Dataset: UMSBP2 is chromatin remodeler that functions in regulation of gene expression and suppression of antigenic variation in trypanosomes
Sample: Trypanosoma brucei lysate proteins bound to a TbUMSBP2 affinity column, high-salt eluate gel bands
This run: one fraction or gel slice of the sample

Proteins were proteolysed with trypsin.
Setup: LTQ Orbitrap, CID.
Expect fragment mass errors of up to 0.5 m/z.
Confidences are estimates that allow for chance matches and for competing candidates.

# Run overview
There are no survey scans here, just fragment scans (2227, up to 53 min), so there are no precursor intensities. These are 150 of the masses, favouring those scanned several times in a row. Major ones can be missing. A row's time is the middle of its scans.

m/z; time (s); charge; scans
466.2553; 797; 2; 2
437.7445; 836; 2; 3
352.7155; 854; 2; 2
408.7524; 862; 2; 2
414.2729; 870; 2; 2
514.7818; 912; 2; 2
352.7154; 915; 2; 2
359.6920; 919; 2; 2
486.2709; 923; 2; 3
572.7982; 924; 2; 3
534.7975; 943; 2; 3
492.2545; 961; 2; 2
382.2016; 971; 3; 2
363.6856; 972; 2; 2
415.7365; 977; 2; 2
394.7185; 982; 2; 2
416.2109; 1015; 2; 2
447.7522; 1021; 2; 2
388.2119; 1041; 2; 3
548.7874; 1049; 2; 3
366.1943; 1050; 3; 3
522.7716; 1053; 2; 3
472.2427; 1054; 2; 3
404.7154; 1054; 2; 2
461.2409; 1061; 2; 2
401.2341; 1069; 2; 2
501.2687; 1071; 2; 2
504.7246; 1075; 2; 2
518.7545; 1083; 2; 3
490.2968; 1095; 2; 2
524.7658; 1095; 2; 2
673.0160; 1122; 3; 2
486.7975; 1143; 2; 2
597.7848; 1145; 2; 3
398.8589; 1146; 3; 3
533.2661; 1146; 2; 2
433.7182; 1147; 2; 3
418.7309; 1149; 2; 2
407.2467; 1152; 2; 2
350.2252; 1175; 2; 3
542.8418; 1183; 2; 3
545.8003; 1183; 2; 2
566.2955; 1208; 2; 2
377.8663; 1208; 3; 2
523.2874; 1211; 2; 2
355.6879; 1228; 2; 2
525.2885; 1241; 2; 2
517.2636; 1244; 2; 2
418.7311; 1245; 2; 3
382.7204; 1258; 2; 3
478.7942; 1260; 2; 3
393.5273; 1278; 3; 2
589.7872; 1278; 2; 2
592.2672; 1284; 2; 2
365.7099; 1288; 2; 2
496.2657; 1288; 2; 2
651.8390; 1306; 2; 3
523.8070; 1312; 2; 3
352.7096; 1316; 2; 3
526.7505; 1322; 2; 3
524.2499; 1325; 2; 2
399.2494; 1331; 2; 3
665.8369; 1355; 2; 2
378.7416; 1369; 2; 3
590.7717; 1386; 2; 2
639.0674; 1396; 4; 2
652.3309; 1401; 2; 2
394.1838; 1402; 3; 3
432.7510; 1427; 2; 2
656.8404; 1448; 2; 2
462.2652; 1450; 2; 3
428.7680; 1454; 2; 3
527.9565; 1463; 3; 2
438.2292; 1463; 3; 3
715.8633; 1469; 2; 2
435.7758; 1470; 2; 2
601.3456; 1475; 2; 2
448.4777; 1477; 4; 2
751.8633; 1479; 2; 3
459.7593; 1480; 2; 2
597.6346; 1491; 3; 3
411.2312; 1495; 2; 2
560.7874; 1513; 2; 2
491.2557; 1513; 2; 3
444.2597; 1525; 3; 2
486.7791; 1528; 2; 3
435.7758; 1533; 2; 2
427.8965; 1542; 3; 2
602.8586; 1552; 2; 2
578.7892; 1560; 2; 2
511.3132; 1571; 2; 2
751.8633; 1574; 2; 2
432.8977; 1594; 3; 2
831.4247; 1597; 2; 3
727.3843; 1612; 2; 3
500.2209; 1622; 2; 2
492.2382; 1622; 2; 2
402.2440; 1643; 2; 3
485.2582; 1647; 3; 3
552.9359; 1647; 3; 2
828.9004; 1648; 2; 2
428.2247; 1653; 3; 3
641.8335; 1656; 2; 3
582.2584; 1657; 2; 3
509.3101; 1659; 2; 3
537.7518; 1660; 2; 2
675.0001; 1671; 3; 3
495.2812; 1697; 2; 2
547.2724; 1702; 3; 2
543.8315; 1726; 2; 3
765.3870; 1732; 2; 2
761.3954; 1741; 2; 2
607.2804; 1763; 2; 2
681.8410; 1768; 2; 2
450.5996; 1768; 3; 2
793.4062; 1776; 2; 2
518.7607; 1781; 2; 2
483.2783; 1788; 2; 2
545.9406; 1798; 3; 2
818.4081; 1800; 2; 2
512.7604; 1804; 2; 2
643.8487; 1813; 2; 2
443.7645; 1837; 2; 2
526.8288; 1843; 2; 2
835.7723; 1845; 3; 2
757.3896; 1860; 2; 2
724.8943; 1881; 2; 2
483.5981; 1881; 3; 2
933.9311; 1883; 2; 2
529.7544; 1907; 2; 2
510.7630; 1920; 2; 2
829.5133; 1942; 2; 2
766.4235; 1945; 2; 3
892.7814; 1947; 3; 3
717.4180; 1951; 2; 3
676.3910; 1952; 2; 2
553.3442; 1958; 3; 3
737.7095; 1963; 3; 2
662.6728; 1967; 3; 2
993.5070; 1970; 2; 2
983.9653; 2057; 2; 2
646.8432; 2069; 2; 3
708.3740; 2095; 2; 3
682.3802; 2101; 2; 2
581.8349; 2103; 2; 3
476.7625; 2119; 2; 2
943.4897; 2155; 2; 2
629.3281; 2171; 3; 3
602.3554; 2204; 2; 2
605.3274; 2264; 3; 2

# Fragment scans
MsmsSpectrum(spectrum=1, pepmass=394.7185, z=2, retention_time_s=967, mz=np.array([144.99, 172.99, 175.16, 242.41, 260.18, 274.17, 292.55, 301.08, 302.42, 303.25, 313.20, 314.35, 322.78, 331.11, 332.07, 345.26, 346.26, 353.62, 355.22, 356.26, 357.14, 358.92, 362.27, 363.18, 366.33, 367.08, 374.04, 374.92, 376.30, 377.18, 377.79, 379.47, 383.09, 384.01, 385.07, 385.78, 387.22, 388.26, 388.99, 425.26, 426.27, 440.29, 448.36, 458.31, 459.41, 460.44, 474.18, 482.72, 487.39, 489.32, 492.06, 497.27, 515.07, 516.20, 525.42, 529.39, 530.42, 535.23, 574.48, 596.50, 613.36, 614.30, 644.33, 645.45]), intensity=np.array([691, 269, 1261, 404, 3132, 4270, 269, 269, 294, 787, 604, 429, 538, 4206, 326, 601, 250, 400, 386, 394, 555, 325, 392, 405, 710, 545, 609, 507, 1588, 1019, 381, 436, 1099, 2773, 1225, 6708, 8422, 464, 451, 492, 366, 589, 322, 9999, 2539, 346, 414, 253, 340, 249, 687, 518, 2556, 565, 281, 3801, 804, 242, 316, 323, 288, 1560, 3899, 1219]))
Labelled peaks: [(175.16, "y1"), (274.17, "y2"), (387.22, "y3"), (458.31, "y4"), (529.39, "y5"), (644.33, "y6"), (144.99, "b2"), (260.18, "b3"), (331.11, "b4"), (614.30, "b7"), (313.20, "b4-H2O"), (497.27, "b6-H2O"), (385.78, "prec-H2O^2"), (388.26, "y3 isotope"), (459.41, "y4 isotope"), (530.42, "y5 isotope"), (645.45, "y6 isotope")]
Rank 1: SGDAAIVR
ID confidence: 0.99

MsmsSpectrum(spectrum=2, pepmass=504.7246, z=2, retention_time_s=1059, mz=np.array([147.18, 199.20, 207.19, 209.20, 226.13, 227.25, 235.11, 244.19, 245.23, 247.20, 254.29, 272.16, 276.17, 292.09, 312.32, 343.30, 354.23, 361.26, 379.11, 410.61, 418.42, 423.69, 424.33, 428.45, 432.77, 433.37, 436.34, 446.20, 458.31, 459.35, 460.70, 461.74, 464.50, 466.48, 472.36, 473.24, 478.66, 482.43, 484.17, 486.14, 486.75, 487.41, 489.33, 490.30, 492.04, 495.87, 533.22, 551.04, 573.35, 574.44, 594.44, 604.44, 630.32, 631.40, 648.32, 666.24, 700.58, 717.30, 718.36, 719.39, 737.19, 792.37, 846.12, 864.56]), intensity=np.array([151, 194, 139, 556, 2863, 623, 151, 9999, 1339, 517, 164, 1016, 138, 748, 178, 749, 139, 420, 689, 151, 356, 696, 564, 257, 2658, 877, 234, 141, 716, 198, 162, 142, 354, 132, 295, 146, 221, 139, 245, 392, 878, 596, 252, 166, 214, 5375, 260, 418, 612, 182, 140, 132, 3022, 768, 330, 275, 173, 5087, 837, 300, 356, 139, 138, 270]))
Labelled peaks: [(272.16, "y2"), (343.30, "y3"), (458.31, "y4"), (573.35, "y5"), (630.32, "y6"), (717.30, "y7"), (432.77, "y8^2"), (292.09, "b3"), (379.11, "b4"), (666.24, "b7"), (737.19, "b8"), (361.26, "b4-H2O"), (533.22, "b6-H2O"), (648.32, "b7-H2O"), (495.87, "prec-H2O^2"), (459.35, "y4 isotope"), (574.44, "y5 isotope"), (631.40, "y6 isotope"), (718.36, "y7 isotope")]
Rank 1: SGFSGDDAPR
ID confidence: 0.99

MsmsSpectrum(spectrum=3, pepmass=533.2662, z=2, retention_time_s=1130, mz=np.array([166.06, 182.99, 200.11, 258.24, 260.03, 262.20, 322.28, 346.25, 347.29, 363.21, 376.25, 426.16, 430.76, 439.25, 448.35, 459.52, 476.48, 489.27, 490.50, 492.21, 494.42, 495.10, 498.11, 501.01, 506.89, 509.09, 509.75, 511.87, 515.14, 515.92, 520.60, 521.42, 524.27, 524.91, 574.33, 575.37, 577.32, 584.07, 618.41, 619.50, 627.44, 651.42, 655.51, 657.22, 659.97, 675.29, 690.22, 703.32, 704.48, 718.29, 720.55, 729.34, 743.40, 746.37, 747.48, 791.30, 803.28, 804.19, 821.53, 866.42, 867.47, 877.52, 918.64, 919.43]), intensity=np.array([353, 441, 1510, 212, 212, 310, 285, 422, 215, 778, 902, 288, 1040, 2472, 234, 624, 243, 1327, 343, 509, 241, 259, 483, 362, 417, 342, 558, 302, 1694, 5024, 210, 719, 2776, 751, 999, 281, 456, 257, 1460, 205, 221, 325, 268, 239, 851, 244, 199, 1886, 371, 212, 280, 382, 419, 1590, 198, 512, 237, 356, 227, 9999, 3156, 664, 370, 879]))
Labelled peaks: [(346.25, "y3"), (574.33, "y5"), (703.32, "y6"), (866.42, "y7"), (200.11, "b2"), (363.21, "b3"), (492.21, "b4"), (791.30, "b7"), (919.43, "b8"), (258.24, "y2-NH3"), (182.99, "b2-NH3"), (524.27, "prec-H2O^2"), (575.37, "y5 isotope"), (704.48, "y6 isotope"), (867.47, "y7 isotope")]
Rank 1: AQYEDIAQK
ID confidence: 0.99

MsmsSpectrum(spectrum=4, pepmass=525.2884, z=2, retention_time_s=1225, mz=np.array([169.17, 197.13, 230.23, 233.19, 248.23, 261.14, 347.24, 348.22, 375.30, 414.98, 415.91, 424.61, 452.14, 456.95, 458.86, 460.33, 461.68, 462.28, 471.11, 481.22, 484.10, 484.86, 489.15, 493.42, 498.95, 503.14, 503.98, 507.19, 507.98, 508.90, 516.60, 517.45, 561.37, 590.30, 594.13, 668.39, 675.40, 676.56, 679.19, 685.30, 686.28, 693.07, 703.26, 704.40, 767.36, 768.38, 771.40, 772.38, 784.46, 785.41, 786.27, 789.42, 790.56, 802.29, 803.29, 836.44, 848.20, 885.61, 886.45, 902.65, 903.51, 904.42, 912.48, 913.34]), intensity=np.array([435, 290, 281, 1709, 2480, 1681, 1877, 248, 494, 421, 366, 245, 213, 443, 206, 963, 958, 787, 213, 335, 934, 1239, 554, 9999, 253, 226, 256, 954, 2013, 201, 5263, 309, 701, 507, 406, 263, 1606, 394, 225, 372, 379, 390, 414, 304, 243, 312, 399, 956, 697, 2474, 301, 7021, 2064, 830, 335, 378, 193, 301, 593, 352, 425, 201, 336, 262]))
Labelled peaks: [(248.23, "y2"), (347.24, "y3"), (460.33, "y4"), (561.37, "y5"), (675.40, "y6"), (789.42, "y7"), (261.14, "b2"), (375.30, "b3"), (489.15, "b4"), (590.30, "b5"), (703.26, "b6"), (802.29, "b7"), (903.51, "b8"), (230.23, "y2-H2O"), (771.40, "y7-H2O"), (772.38, "y7-NH3"), (685.30, "b6-H2O"), (686.28, "b6-NH3"), (784.46, "b7-H2O"), (785.41, "b7-NH3"), (886.45, "b8-NH3"), (233.19, "a2"), (516.60, "prec-H2O^2"), (676.56, "y6 isotope"), (786.27, "b7-NH3 isotope"), (790.56, "y7 isotope"), (803.29, "b7 isotope"), (904.42, "b8 isotope")]
Rank 1: M(ox)LNNTLVTK
ID confidence: 0.99

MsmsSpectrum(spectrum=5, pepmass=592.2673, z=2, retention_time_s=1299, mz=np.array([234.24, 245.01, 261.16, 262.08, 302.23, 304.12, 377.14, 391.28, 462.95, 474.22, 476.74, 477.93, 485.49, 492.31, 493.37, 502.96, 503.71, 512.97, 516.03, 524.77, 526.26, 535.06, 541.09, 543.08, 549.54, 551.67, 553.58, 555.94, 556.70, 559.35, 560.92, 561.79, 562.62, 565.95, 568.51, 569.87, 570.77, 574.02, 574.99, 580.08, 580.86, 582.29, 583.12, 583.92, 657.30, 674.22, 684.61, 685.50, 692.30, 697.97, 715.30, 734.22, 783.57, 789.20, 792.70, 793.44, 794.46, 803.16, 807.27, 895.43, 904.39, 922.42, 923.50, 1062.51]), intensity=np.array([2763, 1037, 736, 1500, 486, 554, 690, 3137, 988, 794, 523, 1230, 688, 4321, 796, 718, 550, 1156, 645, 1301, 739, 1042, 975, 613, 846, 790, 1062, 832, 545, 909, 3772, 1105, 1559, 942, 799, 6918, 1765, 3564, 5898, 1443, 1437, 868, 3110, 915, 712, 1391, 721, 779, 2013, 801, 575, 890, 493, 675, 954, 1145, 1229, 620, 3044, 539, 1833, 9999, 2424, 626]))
Labelled peaks: [(304.12, "y2"), (391.28, "y3"), (807.27, "y7"), (922.42, "y8"), (262.08, "b2"), (377.14, "b3"), (793.44, "b7"), (904.39, "y8-H2O"), (245.01, "b2-NH3"), (234.24, "a2"), (492.31, "y4 or b4"), (674.22, "b6-H2O or y6-H2O"), (692.30, "b6 or y6"), (583.12, "prec-H2O^2"), (923.50, "y8 isotope")]
Rank 1: NFDDTVTSER
ID confidence: 0.99

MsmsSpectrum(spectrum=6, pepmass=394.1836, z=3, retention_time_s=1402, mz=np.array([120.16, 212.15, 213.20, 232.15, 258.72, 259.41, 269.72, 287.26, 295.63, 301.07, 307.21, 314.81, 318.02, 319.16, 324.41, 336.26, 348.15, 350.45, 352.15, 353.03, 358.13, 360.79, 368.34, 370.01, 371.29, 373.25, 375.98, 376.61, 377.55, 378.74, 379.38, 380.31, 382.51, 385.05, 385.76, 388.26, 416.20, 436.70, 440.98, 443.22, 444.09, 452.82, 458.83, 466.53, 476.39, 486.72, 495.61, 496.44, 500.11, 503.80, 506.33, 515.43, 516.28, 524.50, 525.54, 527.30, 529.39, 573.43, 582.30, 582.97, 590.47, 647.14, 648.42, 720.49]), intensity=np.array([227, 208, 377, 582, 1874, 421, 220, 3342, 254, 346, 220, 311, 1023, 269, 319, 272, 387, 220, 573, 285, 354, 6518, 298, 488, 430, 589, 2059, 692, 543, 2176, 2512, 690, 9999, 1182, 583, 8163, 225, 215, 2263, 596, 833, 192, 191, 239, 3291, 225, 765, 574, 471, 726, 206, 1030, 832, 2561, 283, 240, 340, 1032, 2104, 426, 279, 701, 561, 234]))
Labelled peaks: [(232.15, "y2"), (379.38, "y3"), (258.72, "y4^2"), (573.43, "y5"), (287.26, "y5^2"), (720.49, "y6"), (360.79, "y6^2"), (440.98, "y7^2"), (476.39, "y8^2"), (318.02, "y8^3"), (301.07, "b3"), (444.09, "b4-NH3"), (388.26, "prec-H2O^3"), (120.16, "imm F"), (380.31, "y3 isotope")]
Rank 1: QTAC(cam)FGHFGR
ID confidence: 0.99

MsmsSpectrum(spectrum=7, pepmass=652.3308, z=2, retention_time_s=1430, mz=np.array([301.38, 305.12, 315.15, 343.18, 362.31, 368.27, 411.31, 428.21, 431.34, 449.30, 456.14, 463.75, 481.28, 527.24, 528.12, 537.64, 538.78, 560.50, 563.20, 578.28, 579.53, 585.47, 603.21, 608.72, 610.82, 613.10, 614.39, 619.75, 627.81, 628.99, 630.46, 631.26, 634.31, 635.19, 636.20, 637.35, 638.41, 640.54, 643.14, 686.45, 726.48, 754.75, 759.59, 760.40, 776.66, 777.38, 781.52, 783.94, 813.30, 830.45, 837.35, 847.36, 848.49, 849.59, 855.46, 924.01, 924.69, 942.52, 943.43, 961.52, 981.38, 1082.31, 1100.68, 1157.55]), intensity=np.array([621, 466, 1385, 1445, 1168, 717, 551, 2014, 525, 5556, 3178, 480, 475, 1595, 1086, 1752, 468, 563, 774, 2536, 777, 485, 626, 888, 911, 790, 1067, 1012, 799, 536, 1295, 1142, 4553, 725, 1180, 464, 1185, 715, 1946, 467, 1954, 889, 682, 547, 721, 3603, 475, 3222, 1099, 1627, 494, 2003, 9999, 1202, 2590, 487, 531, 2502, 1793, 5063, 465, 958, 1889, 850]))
Labelled peaks: [(305.12, "y3"), (362.31, "y4"), (449.30, "y5"), (578.28, "y6"), (777.38, "y8"), (848.49, "y9"), (961.52, "y10"), (481.28, "y10^2"), (343.18, "b4"), (456.14, "b5"), (527.24, "b6"), (726.48, "b8"), (855.46, "b9"), (942.52, "b10"), (1100.68, "b12"), (1157.55, "b13"), (431.34, "y5-H2O"), (830.45, "y9-H2O"), (638.41, "b7-NH3"), (837.35, "b9-H2O"), (315.15, "a4"), (428.21, "a5"), (849.59, "y9 isotope"), (943.43, "b10 isotope")]
Rank 1: GGDIIAQAQ(deam)SGTGK
ID confidence: 0.99

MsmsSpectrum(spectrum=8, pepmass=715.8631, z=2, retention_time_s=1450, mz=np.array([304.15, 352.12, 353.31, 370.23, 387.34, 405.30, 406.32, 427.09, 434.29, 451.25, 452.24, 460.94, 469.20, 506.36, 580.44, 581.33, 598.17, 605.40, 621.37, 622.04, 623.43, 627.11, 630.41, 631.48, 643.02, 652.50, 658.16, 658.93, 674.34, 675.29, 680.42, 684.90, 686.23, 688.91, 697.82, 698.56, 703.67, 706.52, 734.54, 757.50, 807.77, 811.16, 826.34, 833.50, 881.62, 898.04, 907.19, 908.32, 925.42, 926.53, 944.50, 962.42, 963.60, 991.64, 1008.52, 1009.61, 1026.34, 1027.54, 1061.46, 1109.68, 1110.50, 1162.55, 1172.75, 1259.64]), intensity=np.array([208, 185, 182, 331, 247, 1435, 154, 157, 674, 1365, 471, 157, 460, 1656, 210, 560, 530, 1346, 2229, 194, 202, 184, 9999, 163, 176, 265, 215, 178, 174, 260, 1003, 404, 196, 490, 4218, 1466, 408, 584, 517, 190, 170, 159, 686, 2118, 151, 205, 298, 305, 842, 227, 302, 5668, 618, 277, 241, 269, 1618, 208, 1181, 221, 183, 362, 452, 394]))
Labelled peaks: [(304.15, "y2"), (405.30, "y3"), (506.36, "y4"), (605.40, "y5"), (833.50, "y7"), (962.42, "y8"), (1061.46, "y9"), (1162.55, "y10"), (1259.64, "y11"), (630.41, "y11^2"), (370.23, "b4"), (469.20, "b5"), (598.17, "b6"), (826.34, "b8"), (925.42, "b9"), (1026.34, "b10"), (944.50, "y8-H2O"), (621.37, "y11-H2O^2"), (451.25, "b5-H2O"), (581.33, "b6-NH3"), (680.42, "b7-NH3"), (908.32, "b9-NH3"), (1008.52, "b10-H2O"), (1109.68, "b11-H2O"), (406.32, "y3 isotope"), (926.53, "b9 isotope"), (963.60, "y8 isotope")]
Rank 1: GNPTVEVEVTTER
ID confidence: 0.99

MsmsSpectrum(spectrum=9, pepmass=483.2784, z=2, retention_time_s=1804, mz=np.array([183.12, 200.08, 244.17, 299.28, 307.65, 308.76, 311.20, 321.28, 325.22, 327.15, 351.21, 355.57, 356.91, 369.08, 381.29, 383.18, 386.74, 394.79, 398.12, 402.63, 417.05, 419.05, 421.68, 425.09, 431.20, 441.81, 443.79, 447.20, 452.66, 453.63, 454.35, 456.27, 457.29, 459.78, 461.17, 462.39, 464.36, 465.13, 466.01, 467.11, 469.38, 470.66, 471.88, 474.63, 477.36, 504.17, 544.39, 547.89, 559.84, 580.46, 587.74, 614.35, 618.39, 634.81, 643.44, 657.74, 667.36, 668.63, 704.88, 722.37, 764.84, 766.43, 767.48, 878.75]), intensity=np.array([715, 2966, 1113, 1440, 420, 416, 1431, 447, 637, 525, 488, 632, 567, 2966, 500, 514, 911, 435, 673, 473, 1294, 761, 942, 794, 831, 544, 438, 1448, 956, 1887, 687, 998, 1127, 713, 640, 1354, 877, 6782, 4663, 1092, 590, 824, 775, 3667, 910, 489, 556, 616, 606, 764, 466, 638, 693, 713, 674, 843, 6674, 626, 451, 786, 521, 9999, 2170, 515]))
Labelled peaks: [(244.17, "y2"), (667.36, "y5"), (766.43, "y6"), (200.08, "b2"), (299.28, "b3"), (722.37, "b6"), (183.12, "b2-NH3"), (474.63, "prec-H2O^2"), (767.48, "y6 isotope")]
Rank 1: AQVYFLPK
ID confidence: 0.98

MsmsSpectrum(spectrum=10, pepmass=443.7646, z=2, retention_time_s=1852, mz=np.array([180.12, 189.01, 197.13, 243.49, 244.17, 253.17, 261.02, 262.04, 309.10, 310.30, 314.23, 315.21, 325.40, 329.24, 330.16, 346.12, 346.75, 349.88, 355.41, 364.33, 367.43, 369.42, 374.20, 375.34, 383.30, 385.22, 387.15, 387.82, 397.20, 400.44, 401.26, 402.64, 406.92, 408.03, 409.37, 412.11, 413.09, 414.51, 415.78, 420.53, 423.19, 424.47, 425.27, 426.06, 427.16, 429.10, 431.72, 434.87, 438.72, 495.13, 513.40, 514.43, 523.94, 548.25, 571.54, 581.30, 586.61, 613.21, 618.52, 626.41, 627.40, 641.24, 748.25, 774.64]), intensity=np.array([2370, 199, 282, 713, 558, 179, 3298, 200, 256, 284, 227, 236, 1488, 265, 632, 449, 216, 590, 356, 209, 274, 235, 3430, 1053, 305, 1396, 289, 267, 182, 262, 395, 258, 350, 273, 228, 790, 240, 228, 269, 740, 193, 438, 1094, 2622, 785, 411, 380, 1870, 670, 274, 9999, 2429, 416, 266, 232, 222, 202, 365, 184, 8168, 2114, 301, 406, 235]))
Labelled peaks: [(513.40, "y5"), (626.41, "y6"), (261.02, "b2"), (374.20, "b3"), (641.24, "b6"), (346.12, "a3"), (434.87, "prec-H2O^2"), (375.34, "b3 isotope"), (514.43, "y5 isotope"), (627.40, "y6 isotope")]
Rank 1: LM(ox)IPGLAR
ID confidence: 0.98

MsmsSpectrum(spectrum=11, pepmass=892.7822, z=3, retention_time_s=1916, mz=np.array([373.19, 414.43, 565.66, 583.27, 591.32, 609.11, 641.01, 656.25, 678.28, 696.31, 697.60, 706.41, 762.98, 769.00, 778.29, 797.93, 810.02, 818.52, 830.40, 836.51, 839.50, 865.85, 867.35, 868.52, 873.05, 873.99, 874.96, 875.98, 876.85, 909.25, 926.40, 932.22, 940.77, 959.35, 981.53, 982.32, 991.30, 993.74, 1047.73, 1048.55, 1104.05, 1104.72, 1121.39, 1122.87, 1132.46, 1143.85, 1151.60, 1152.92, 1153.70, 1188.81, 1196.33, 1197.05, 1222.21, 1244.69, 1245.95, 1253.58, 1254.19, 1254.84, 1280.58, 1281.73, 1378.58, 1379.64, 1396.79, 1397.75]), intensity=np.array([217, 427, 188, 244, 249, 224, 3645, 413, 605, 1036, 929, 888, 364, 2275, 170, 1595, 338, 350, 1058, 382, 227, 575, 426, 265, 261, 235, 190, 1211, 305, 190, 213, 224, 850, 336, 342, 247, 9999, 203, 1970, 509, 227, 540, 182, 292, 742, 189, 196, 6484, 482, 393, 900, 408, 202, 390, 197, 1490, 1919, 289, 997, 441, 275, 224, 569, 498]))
Labelled peaks: [(414.43, "y4"), (1280.58, "y12"), (641.01, "y12^2"), (697.60, "y13^2"), (818.52, "y15^2"), (875.98, "y16^2"), (940.77, "y17^2"), (991.30, "y18^2"), (1047.73, "y19^2"), (1104.05, "y20^2"), (1152.92, "y21^2"), (769.00, "y21^3"), (1196.33, "y22^2"), (797.93, "y22^3"), (1253.58, "y23^2"), (373.19, "b4"), (583.27, "b6"), (696.31, "b7"), (926.40, "b9"), (1396.79, "b13"), (1188.81, "b22^2"), (1281.73, "y12 isotope"), (1397.75, "b13 isotope")]
Rank 1: AVDSPLITEDQNIPEGHM(ox)ALDIGPK
ID confidence: 0.99

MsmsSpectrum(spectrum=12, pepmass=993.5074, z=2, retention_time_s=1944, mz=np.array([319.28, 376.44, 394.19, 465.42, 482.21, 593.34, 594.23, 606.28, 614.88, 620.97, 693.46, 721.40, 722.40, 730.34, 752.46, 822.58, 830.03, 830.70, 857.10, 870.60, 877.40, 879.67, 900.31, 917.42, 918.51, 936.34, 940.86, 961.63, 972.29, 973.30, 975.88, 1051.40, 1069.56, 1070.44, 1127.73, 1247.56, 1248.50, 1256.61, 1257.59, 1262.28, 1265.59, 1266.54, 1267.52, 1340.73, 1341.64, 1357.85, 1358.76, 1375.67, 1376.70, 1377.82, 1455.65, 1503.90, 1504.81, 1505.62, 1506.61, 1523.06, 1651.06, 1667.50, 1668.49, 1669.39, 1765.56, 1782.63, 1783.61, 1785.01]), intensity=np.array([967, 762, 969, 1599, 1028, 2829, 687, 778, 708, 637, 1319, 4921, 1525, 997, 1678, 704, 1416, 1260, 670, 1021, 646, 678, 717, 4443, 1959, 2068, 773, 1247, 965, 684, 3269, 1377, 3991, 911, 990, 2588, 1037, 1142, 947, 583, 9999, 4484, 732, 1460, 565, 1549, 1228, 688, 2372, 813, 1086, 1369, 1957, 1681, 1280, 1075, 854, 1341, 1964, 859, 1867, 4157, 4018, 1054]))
Labelled peaks: [(319.28, "y3"), (482.21, "y4"), (730.34, "y6"), (972.29, "y8"), (1069.56, "y9"), (1265.59, "y11"), (830.03, "y14^2"), (879.67, "y15^2"), (936.34, "y16^2"), (465.42, "b4"), (593.34, "b5"), (721.40, "b6"), (917.42, "b8"), (1127.73, "b10"), (1256.61, "b11"), (1357.85, "b12"), (1504.81, "b13"), (1782.63, "b15"), (1375.67, "y12-H2O"), (1376.70, "y12-NH3"), (870.60, "y15-H2O^2"), (900.31, "b8-NH3"), (1340.73, "b12-NH3"), (693.46, "a6"), (594.23, "b5 isotope"), (722.40, "b6 isotope"), (918.51, "b8 isotope"), (973.30, "y8 isotope"), (1070.44, "y9 isotope"), (1257.59, "b11 isotope"), (1266.54, "y11 isotope"), (1341.64, "b12-NH3 isotope"), (1358.76, "b12 isotope"), (1377.82, "y12-NH3 isotope"), (1505.62, "b13 isotope"), (1783.61, "b15 isotope")]
Rank 1: DIVHQQPVPLETFYN(deam)GK
ID confidence: 0.95

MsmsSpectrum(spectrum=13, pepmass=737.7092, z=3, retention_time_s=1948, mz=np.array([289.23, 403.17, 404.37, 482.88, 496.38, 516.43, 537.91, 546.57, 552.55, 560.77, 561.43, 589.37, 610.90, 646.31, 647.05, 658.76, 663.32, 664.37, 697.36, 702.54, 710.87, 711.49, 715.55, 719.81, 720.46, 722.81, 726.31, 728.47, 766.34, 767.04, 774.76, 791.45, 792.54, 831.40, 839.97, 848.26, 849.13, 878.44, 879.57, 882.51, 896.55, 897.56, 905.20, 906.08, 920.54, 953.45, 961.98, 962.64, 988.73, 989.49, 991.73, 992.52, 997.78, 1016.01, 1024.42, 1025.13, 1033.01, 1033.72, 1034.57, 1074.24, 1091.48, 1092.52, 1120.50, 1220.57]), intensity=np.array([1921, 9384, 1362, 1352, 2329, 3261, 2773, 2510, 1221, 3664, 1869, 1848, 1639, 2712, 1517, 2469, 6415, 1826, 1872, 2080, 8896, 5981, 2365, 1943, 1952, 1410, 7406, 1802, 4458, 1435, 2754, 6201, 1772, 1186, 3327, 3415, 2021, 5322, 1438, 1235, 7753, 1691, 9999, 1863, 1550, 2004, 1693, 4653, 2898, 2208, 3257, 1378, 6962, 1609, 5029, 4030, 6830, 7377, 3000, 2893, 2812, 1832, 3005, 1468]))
Labelled peaks: [(289.23, "y3"), (403.17, "y4"), (516.43, "y5"), (663.32, "y6"), (791.45, "y7"), (920.54, "y8"), (1091.48, "y10"), (546.57, "y10^2"), (1220.57, "y11"), (610.90, "y11^2"), (831.40, "y15^2"), (878.44, "b8"), (496.38, "b9^2"), (1120.50, "b10"), (560.77, "b10^2"), (589.37, "b11^2"), (710.87, "b13^2"), (848.26, "b15^2"), (905.20, "b16^2"), (961.98, "b17^2"), (997.78, "b18^2"), (1033.01, "b19^2"), (988.73, "b18-H2O^2"), (774.76, "y14^2 or b14^2"), (404.37, "y4 isotope"), (792.54, "y7 isotope"), (879.57, "b8 isotope"), (1092.52, "y10 isotope")]
Rank 1: LGEHNIDVLEGNEQFINAAK
ID confidence: 0.99

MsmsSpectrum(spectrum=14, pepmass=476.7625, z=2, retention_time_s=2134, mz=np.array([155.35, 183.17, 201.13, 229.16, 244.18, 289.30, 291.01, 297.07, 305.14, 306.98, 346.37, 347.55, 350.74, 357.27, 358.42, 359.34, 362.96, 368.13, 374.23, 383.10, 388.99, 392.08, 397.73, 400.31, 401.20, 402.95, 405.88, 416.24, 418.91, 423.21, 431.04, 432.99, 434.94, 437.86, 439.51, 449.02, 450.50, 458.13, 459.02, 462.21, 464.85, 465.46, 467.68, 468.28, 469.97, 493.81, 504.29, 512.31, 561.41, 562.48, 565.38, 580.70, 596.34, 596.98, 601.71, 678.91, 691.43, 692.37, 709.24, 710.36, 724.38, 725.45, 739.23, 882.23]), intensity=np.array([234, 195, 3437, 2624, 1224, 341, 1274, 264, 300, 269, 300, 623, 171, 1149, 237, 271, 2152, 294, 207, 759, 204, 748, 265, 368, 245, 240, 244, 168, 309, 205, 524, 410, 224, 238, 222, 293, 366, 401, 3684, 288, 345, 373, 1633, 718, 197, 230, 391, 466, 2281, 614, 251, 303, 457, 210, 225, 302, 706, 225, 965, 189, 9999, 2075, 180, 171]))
Labelled peaks: [(244.18, "y2"), (357.27, "y3"), (504.29, "y4"), (561.41, "y5"), (724.38, "y6"), (362.96, "y6^2"), (229.16, "b2"), (596.34, "b5"), (709.24, "b6"), (374.23, "b3-H2O"), (691.43, "b6-H2O"), (201.13, "a2"), (467.68, "prec-H2O^2"), (358.42, "y3 isotope"), (562.48, "y5 isotope"), (692.37, "b6-H2O isotope"), (710.36, "b6 isotope"), (725.45, "y6 isotope")]
Rank 1: DLYGFLPK
ID confidence: 0.99

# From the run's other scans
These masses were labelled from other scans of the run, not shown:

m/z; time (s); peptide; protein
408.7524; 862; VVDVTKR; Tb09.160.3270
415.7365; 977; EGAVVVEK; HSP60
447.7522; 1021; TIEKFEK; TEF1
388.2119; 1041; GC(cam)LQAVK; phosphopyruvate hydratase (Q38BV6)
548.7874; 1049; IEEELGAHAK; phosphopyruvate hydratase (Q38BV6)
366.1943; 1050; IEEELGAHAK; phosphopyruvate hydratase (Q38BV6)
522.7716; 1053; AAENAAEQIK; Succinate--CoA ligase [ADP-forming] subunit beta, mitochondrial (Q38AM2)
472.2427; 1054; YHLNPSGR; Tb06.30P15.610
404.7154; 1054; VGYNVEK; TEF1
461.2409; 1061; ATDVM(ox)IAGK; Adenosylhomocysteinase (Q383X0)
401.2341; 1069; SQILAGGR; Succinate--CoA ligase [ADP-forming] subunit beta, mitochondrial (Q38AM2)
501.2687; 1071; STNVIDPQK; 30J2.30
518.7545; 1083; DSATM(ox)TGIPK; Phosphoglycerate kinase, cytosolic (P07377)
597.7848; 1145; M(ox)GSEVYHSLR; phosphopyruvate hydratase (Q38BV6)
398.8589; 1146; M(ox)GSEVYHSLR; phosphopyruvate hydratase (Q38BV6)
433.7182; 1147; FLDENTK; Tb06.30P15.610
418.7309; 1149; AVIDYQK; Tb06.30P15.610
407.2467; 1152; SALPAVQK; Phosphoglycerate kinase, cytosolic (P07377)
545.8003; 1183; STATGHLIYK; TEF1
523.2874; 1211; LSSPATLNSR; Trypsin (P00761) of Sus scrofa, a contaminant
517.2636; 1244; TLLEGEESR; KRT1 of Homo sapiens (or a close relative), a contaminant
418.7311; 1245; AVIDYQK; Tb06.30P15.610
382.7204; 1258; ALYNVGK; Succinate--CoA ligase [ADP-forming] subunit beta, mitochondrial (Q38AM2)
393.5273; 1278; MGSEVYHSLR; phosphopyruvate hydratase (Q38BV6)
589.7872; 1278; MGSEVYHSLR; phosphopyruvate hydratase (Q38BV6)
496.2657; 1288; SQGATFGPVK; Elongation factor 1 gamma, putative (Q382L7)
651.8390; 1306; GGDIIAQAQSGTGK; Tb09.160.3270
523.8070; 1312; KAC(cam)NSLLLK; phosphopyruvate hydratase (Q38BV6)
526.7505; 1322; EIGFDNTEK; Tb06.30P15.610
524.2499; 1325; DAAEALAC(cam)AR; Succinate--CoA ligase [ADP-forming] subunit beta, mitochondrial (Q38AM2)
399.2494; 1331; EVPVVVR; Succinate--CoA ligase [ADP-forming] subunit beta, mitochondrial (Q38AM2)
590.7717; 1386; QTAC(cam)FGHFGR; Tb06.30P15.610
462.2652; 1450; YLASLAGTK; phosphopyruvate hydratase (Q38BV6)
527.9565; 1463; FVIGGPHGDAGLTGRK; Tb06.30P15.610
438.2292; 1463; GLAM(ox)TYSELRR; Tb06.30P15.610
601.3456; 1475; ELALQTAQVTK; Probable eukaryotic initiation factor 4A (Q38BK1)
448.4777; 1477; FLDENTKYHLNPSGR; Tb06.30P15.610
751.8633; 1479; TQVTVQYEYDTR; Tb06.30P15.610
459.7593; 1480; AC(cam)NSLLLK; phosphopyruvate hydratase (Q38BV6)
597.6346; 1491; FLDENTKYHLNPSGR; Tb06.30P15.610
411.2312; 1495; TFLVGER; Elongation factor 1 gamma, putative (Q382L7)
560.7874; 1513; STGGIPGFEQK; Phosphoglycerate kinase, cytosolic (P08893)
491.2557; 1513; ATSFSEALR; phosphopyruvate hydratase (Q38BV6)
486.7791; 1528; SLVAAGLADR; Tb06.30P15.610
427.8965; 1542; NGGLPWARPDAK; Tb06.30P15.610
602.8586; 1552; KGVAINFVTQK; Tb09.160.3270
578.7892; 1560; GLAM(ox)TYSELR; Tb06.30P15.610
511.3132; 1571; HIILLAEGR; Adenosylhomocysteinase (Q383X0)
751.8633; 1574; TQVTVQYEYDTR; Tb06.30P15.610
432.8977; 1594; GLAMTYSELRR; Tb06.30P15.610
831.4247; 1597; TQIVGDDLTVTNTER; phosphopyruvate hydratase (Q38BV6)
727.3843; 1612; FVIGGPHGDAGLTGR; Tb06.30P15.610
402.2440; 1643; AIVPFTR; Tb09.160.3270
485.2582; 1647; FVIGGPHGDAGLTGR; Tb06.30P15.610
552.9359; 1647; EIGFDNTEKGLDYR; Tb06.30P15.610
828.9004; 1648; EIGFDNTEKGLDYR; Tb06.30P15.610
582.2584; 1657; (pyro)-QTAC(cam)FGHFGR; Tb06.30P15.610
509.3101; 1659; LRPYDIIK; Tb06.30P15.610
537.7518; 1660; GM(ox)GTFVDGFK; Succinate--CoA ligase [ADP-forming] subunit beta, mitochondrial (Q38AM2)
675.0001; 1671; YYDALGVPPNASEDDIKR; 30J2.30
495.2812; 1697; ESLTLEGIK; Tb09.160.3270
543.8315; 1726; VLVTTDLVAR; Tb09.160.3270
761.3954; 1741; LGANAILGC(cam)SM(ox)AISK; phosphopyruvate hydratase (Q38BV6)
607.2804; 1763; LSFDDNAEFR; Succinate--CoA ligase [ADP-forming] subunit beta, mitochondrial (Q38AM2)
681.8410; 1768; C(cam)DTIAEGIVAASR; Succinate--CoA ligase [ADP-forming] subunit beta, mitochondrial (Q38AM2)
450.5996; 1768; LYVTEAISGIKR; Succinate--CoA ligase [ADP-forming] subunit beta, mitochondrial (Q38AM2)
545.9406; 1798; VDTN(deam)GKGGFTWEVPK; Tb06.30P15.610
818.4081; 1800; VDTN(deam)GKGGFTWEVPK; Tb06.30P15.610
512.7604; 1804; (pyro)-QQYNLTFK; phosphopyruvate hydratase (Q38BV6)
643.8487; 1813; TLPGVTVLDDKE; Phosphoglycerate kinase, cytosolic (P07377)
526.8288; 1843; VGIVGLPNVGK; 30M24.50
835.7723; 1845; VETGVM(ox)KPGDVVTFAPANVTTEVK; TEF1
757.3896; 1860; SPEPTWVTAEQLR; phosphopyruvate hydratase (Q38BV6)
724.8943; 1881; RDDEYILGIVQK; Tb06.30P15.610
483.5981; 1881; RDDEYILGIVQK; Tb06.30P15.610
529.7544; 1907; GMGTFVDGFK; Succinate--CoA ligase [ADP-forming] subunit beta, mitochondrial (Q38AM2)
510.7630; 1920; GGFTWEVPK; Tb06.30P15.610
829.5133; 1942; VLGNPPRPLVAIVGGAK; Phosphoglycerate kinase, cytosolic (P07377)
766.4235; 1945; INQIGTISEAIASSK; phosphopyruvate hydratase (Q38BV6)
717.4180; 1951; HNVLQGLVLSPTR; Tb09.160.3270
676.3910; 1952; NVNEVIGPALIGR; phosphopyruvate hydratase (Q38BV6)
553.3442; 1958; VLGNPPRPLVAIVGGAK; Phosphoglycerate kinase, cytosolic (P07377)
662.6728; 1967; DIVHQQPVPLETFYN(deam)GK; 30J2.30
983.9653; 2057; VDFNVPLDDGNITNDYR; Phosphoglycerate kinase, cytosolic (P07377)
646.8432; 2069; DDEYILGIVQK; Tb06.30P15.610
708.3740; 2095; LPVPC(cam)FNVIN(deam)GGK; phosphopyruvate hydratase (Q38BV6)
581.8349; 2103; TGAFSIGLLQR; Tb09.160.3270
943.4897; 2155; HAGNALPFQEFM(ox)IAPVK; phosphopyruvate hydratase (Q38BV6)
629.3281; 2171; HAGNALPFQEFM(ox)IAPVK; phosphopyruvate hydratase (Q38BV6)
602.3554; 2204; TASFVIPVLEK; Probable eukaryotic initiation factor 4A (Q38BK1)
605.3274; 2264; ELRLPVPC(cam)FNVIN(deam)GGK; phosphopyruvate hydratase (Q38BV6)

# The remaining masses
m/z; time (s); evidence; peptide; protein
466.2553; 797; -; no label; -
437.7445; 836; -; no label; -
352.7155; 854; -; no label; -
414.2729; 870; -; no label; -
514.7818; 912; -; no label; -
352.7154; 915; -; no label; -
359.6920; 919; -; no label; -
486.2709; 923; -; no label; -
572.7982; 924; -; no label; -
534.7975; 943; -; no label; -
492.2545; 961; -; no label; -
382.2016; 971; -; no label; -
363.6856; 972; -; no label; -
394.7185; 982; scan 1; SGDAAIVR; TEF1
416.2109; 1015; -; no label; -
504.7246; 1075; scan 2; SGFSGDDAPR; Actin A (P12432)
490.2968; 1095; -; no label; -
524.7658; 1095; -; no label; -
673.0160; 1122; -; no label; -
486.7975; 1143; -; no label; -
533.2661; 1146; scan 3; AQYEDIAQK; KRT1 of Homo sapiens (or a close relative), a contaminant
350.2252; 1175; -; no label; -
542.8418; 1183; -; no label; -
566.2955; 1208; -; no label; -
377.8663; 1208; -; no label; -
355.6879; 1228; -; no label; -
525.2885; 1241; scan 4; M(ox)LNNTLVTK; Succinate--CoA ligase [ADP-forming] subunit beta, mitochondrial (Q38AM2)
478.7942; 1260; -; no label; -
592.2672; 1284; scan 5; NFDDTVTSER; Polyadenylate-binding protein (Q38DU2)
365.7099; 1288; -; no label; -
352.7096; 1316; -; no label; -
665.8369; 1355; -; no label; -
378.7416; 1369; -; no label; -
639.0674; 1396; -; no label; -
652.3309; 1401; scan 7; GGDIIAQAQ(deam)SGTGK; Tb09.160.3270
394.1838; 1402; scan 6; QTAC(cam)FGHFGR; Tb06.30P15.610
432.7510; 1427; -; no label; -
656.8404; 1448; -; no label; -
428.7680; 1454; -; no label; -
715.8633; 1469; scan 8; GNPTVEVEVTTER; phosphopyruvate hydratase (Q38BV6)
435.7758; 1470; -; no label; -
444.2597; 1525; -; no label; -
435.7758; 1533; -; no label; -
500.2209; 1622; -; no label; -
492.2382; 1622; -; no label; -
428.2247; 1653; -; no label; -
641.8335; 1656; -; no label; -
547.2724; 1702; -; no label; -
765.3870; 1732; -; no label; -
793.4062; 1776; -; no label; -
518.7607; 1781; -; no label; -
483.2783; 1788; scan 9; AQVYFLPK; Adenosylhomocysteinase (Q383X0)
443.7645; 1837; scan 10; LM(ox)IPGLAR; Centromere/microtubule binding protein cbf5, putative (Q38CM1)
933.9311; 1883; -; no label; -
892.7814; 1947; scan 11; AVDSPLITEDQNIPEGHM(ox)ALDIGPK; Phosphoglycerate kinase, cytosolic (P07377)
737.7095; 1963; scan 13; LGEHNIDVLEGNEQFINAAK; Trypsin (P00761) of Sus scrofa, a contaminant
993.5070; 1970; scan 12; DIVHQQPVPLETFYN(deam)GK; 30J2.30
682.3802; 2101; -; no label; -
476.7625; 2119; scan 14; DLYGFLPK; Probable eukaryotic initiation factor 4A (Q38BK1)

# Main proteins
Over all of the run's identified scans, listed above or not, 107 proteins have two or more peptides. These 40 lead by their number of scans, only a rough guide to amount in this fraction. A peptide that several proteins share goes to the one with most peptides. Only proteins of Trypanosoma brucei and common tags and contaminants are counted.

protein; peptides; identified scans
phosphopyruvate hydratase (Tb10.70.4740, Q38BV6); 32; 105
S-adenosylmethionine synthase (Tb06.30P15.610, Q586G3); 29; 92
Phosphoglycerate kinase, cytosolic (P07377); 23; 50
Succinate--CoA ligase [ADP-forming] subunit beta, mitochondrial (Tb10.6k15.3250, Q38AM2); 20; 49
Probable eukaryotic initiation factor 4A (Tb09.160.3270, Q38F76); 15; 44
Elongation factor 1-alpha 1 (TEF1, P86934); 19; 38
Keratin, type II cytoskeletal 1 (KRT1, P04264, Homo sapiens), a common contaminant; 25; 35
Probable eukaryotic initiation factor 4A (Tb10.70.3290, Q38BK1); 20; 35
Polyadenylate-binding protein (Tb09.211.2150, Q38DU2); 26; 34
Adenosylhomocysteinase (Tb11.01.1350, Q383X0); 19; 30
Chaperone protein DnaJ, putative (30J2.30, Q585V4); 13; 28
Chaperonin HSP60, mitochondrial (HSP60, Q37683); 21; 27
Keratin, type I cytoskeletal 10 (KRT10, P13645, Homo sapiens), a common contaminant; 21; 26
Actin A (P12432); 15; 26
Trypsin (P00761, Sus scrofa), a common contaminant; 4; 24
ATP synthase subunit alpha, mitochondrial (Tb427.07.7420, Q9GS23); 18; 23
Tubulin alpha chain (TB927.1.2340, Q4GYY5); 15; 22
Centromere/microtubule binding protein cbf5, putative (Tb10.100.0060, Q38CM1); 14; 20
Phosphoinositide-binding protein, putative (Tb09.211.4240, Q38D86); 16; 19
DNA polymerase (Tb05.26K5.520, D6XGL4); 15; 18
Keratin, type I cytoskeletal 9 (KRT9, P35527, Homo sapiens), a common contaminant; 13; 18
Obg-like ATPase 1 (30M24.50, Q586U4); 14; 17
Keratin, type II cytoskeletal 2 epidermal (KRT2, P35908, Homo sapiens), a common contaminant; 13; 16
Tubulin beta chain (TB927.1.2330, Q4GYY6); 12; 16
Heat shock 70 kDa protein 4 (P11145); 12; 14
Thioredoxin, putative (Tb04.1H19.870, Q584E2); 10; 13
Fructose-bisphosphate aldolase, glycosomal (ALD, P07752); 12; 12
Peptidase T, putative (Tb07.2F2.590, Q57VI4); 9; 12
CCR4-NOT transcription complex subunit 11 (Tb08.26N11.430, Q581Y6); 10; 11
Arginine kinase (Tb09.160.4560, Q38EV2); 10; 11
Elongation factor 1 gamma, putative (Tb11.01.4750, Q382L7); 9; 10
Glyceraldehyde-3-phosphate dehydrogenase, glycosomal (P22512); 8; 10
Eukaryotic translation initiation factor 3 subunit E (Tb11.01.3420, Q383C1); 8; 10
Amidinotransferase (Tb04.2L9.440, Q581V1); 7; 10
Uncharacterized protein (Tb07.22O10.80, Q57XQ8); 7; 10
Phosphoglycerate kinase, cytosolic (P08893); 4; 10
Methylthioribose-1-phosphate isomerase (Tb11.01.2780, Q383H9); 8; 9
Alpha-2-HS-glycoprotein (AHSG, P12763, Bos taurus), a common contaminant; 7; 9
Uncharacterized protein (Tb11.01.5380, Q382F5); 7; 9
Albumin (ALB, P02769, Bos taurus), a common contaminant; 8; 8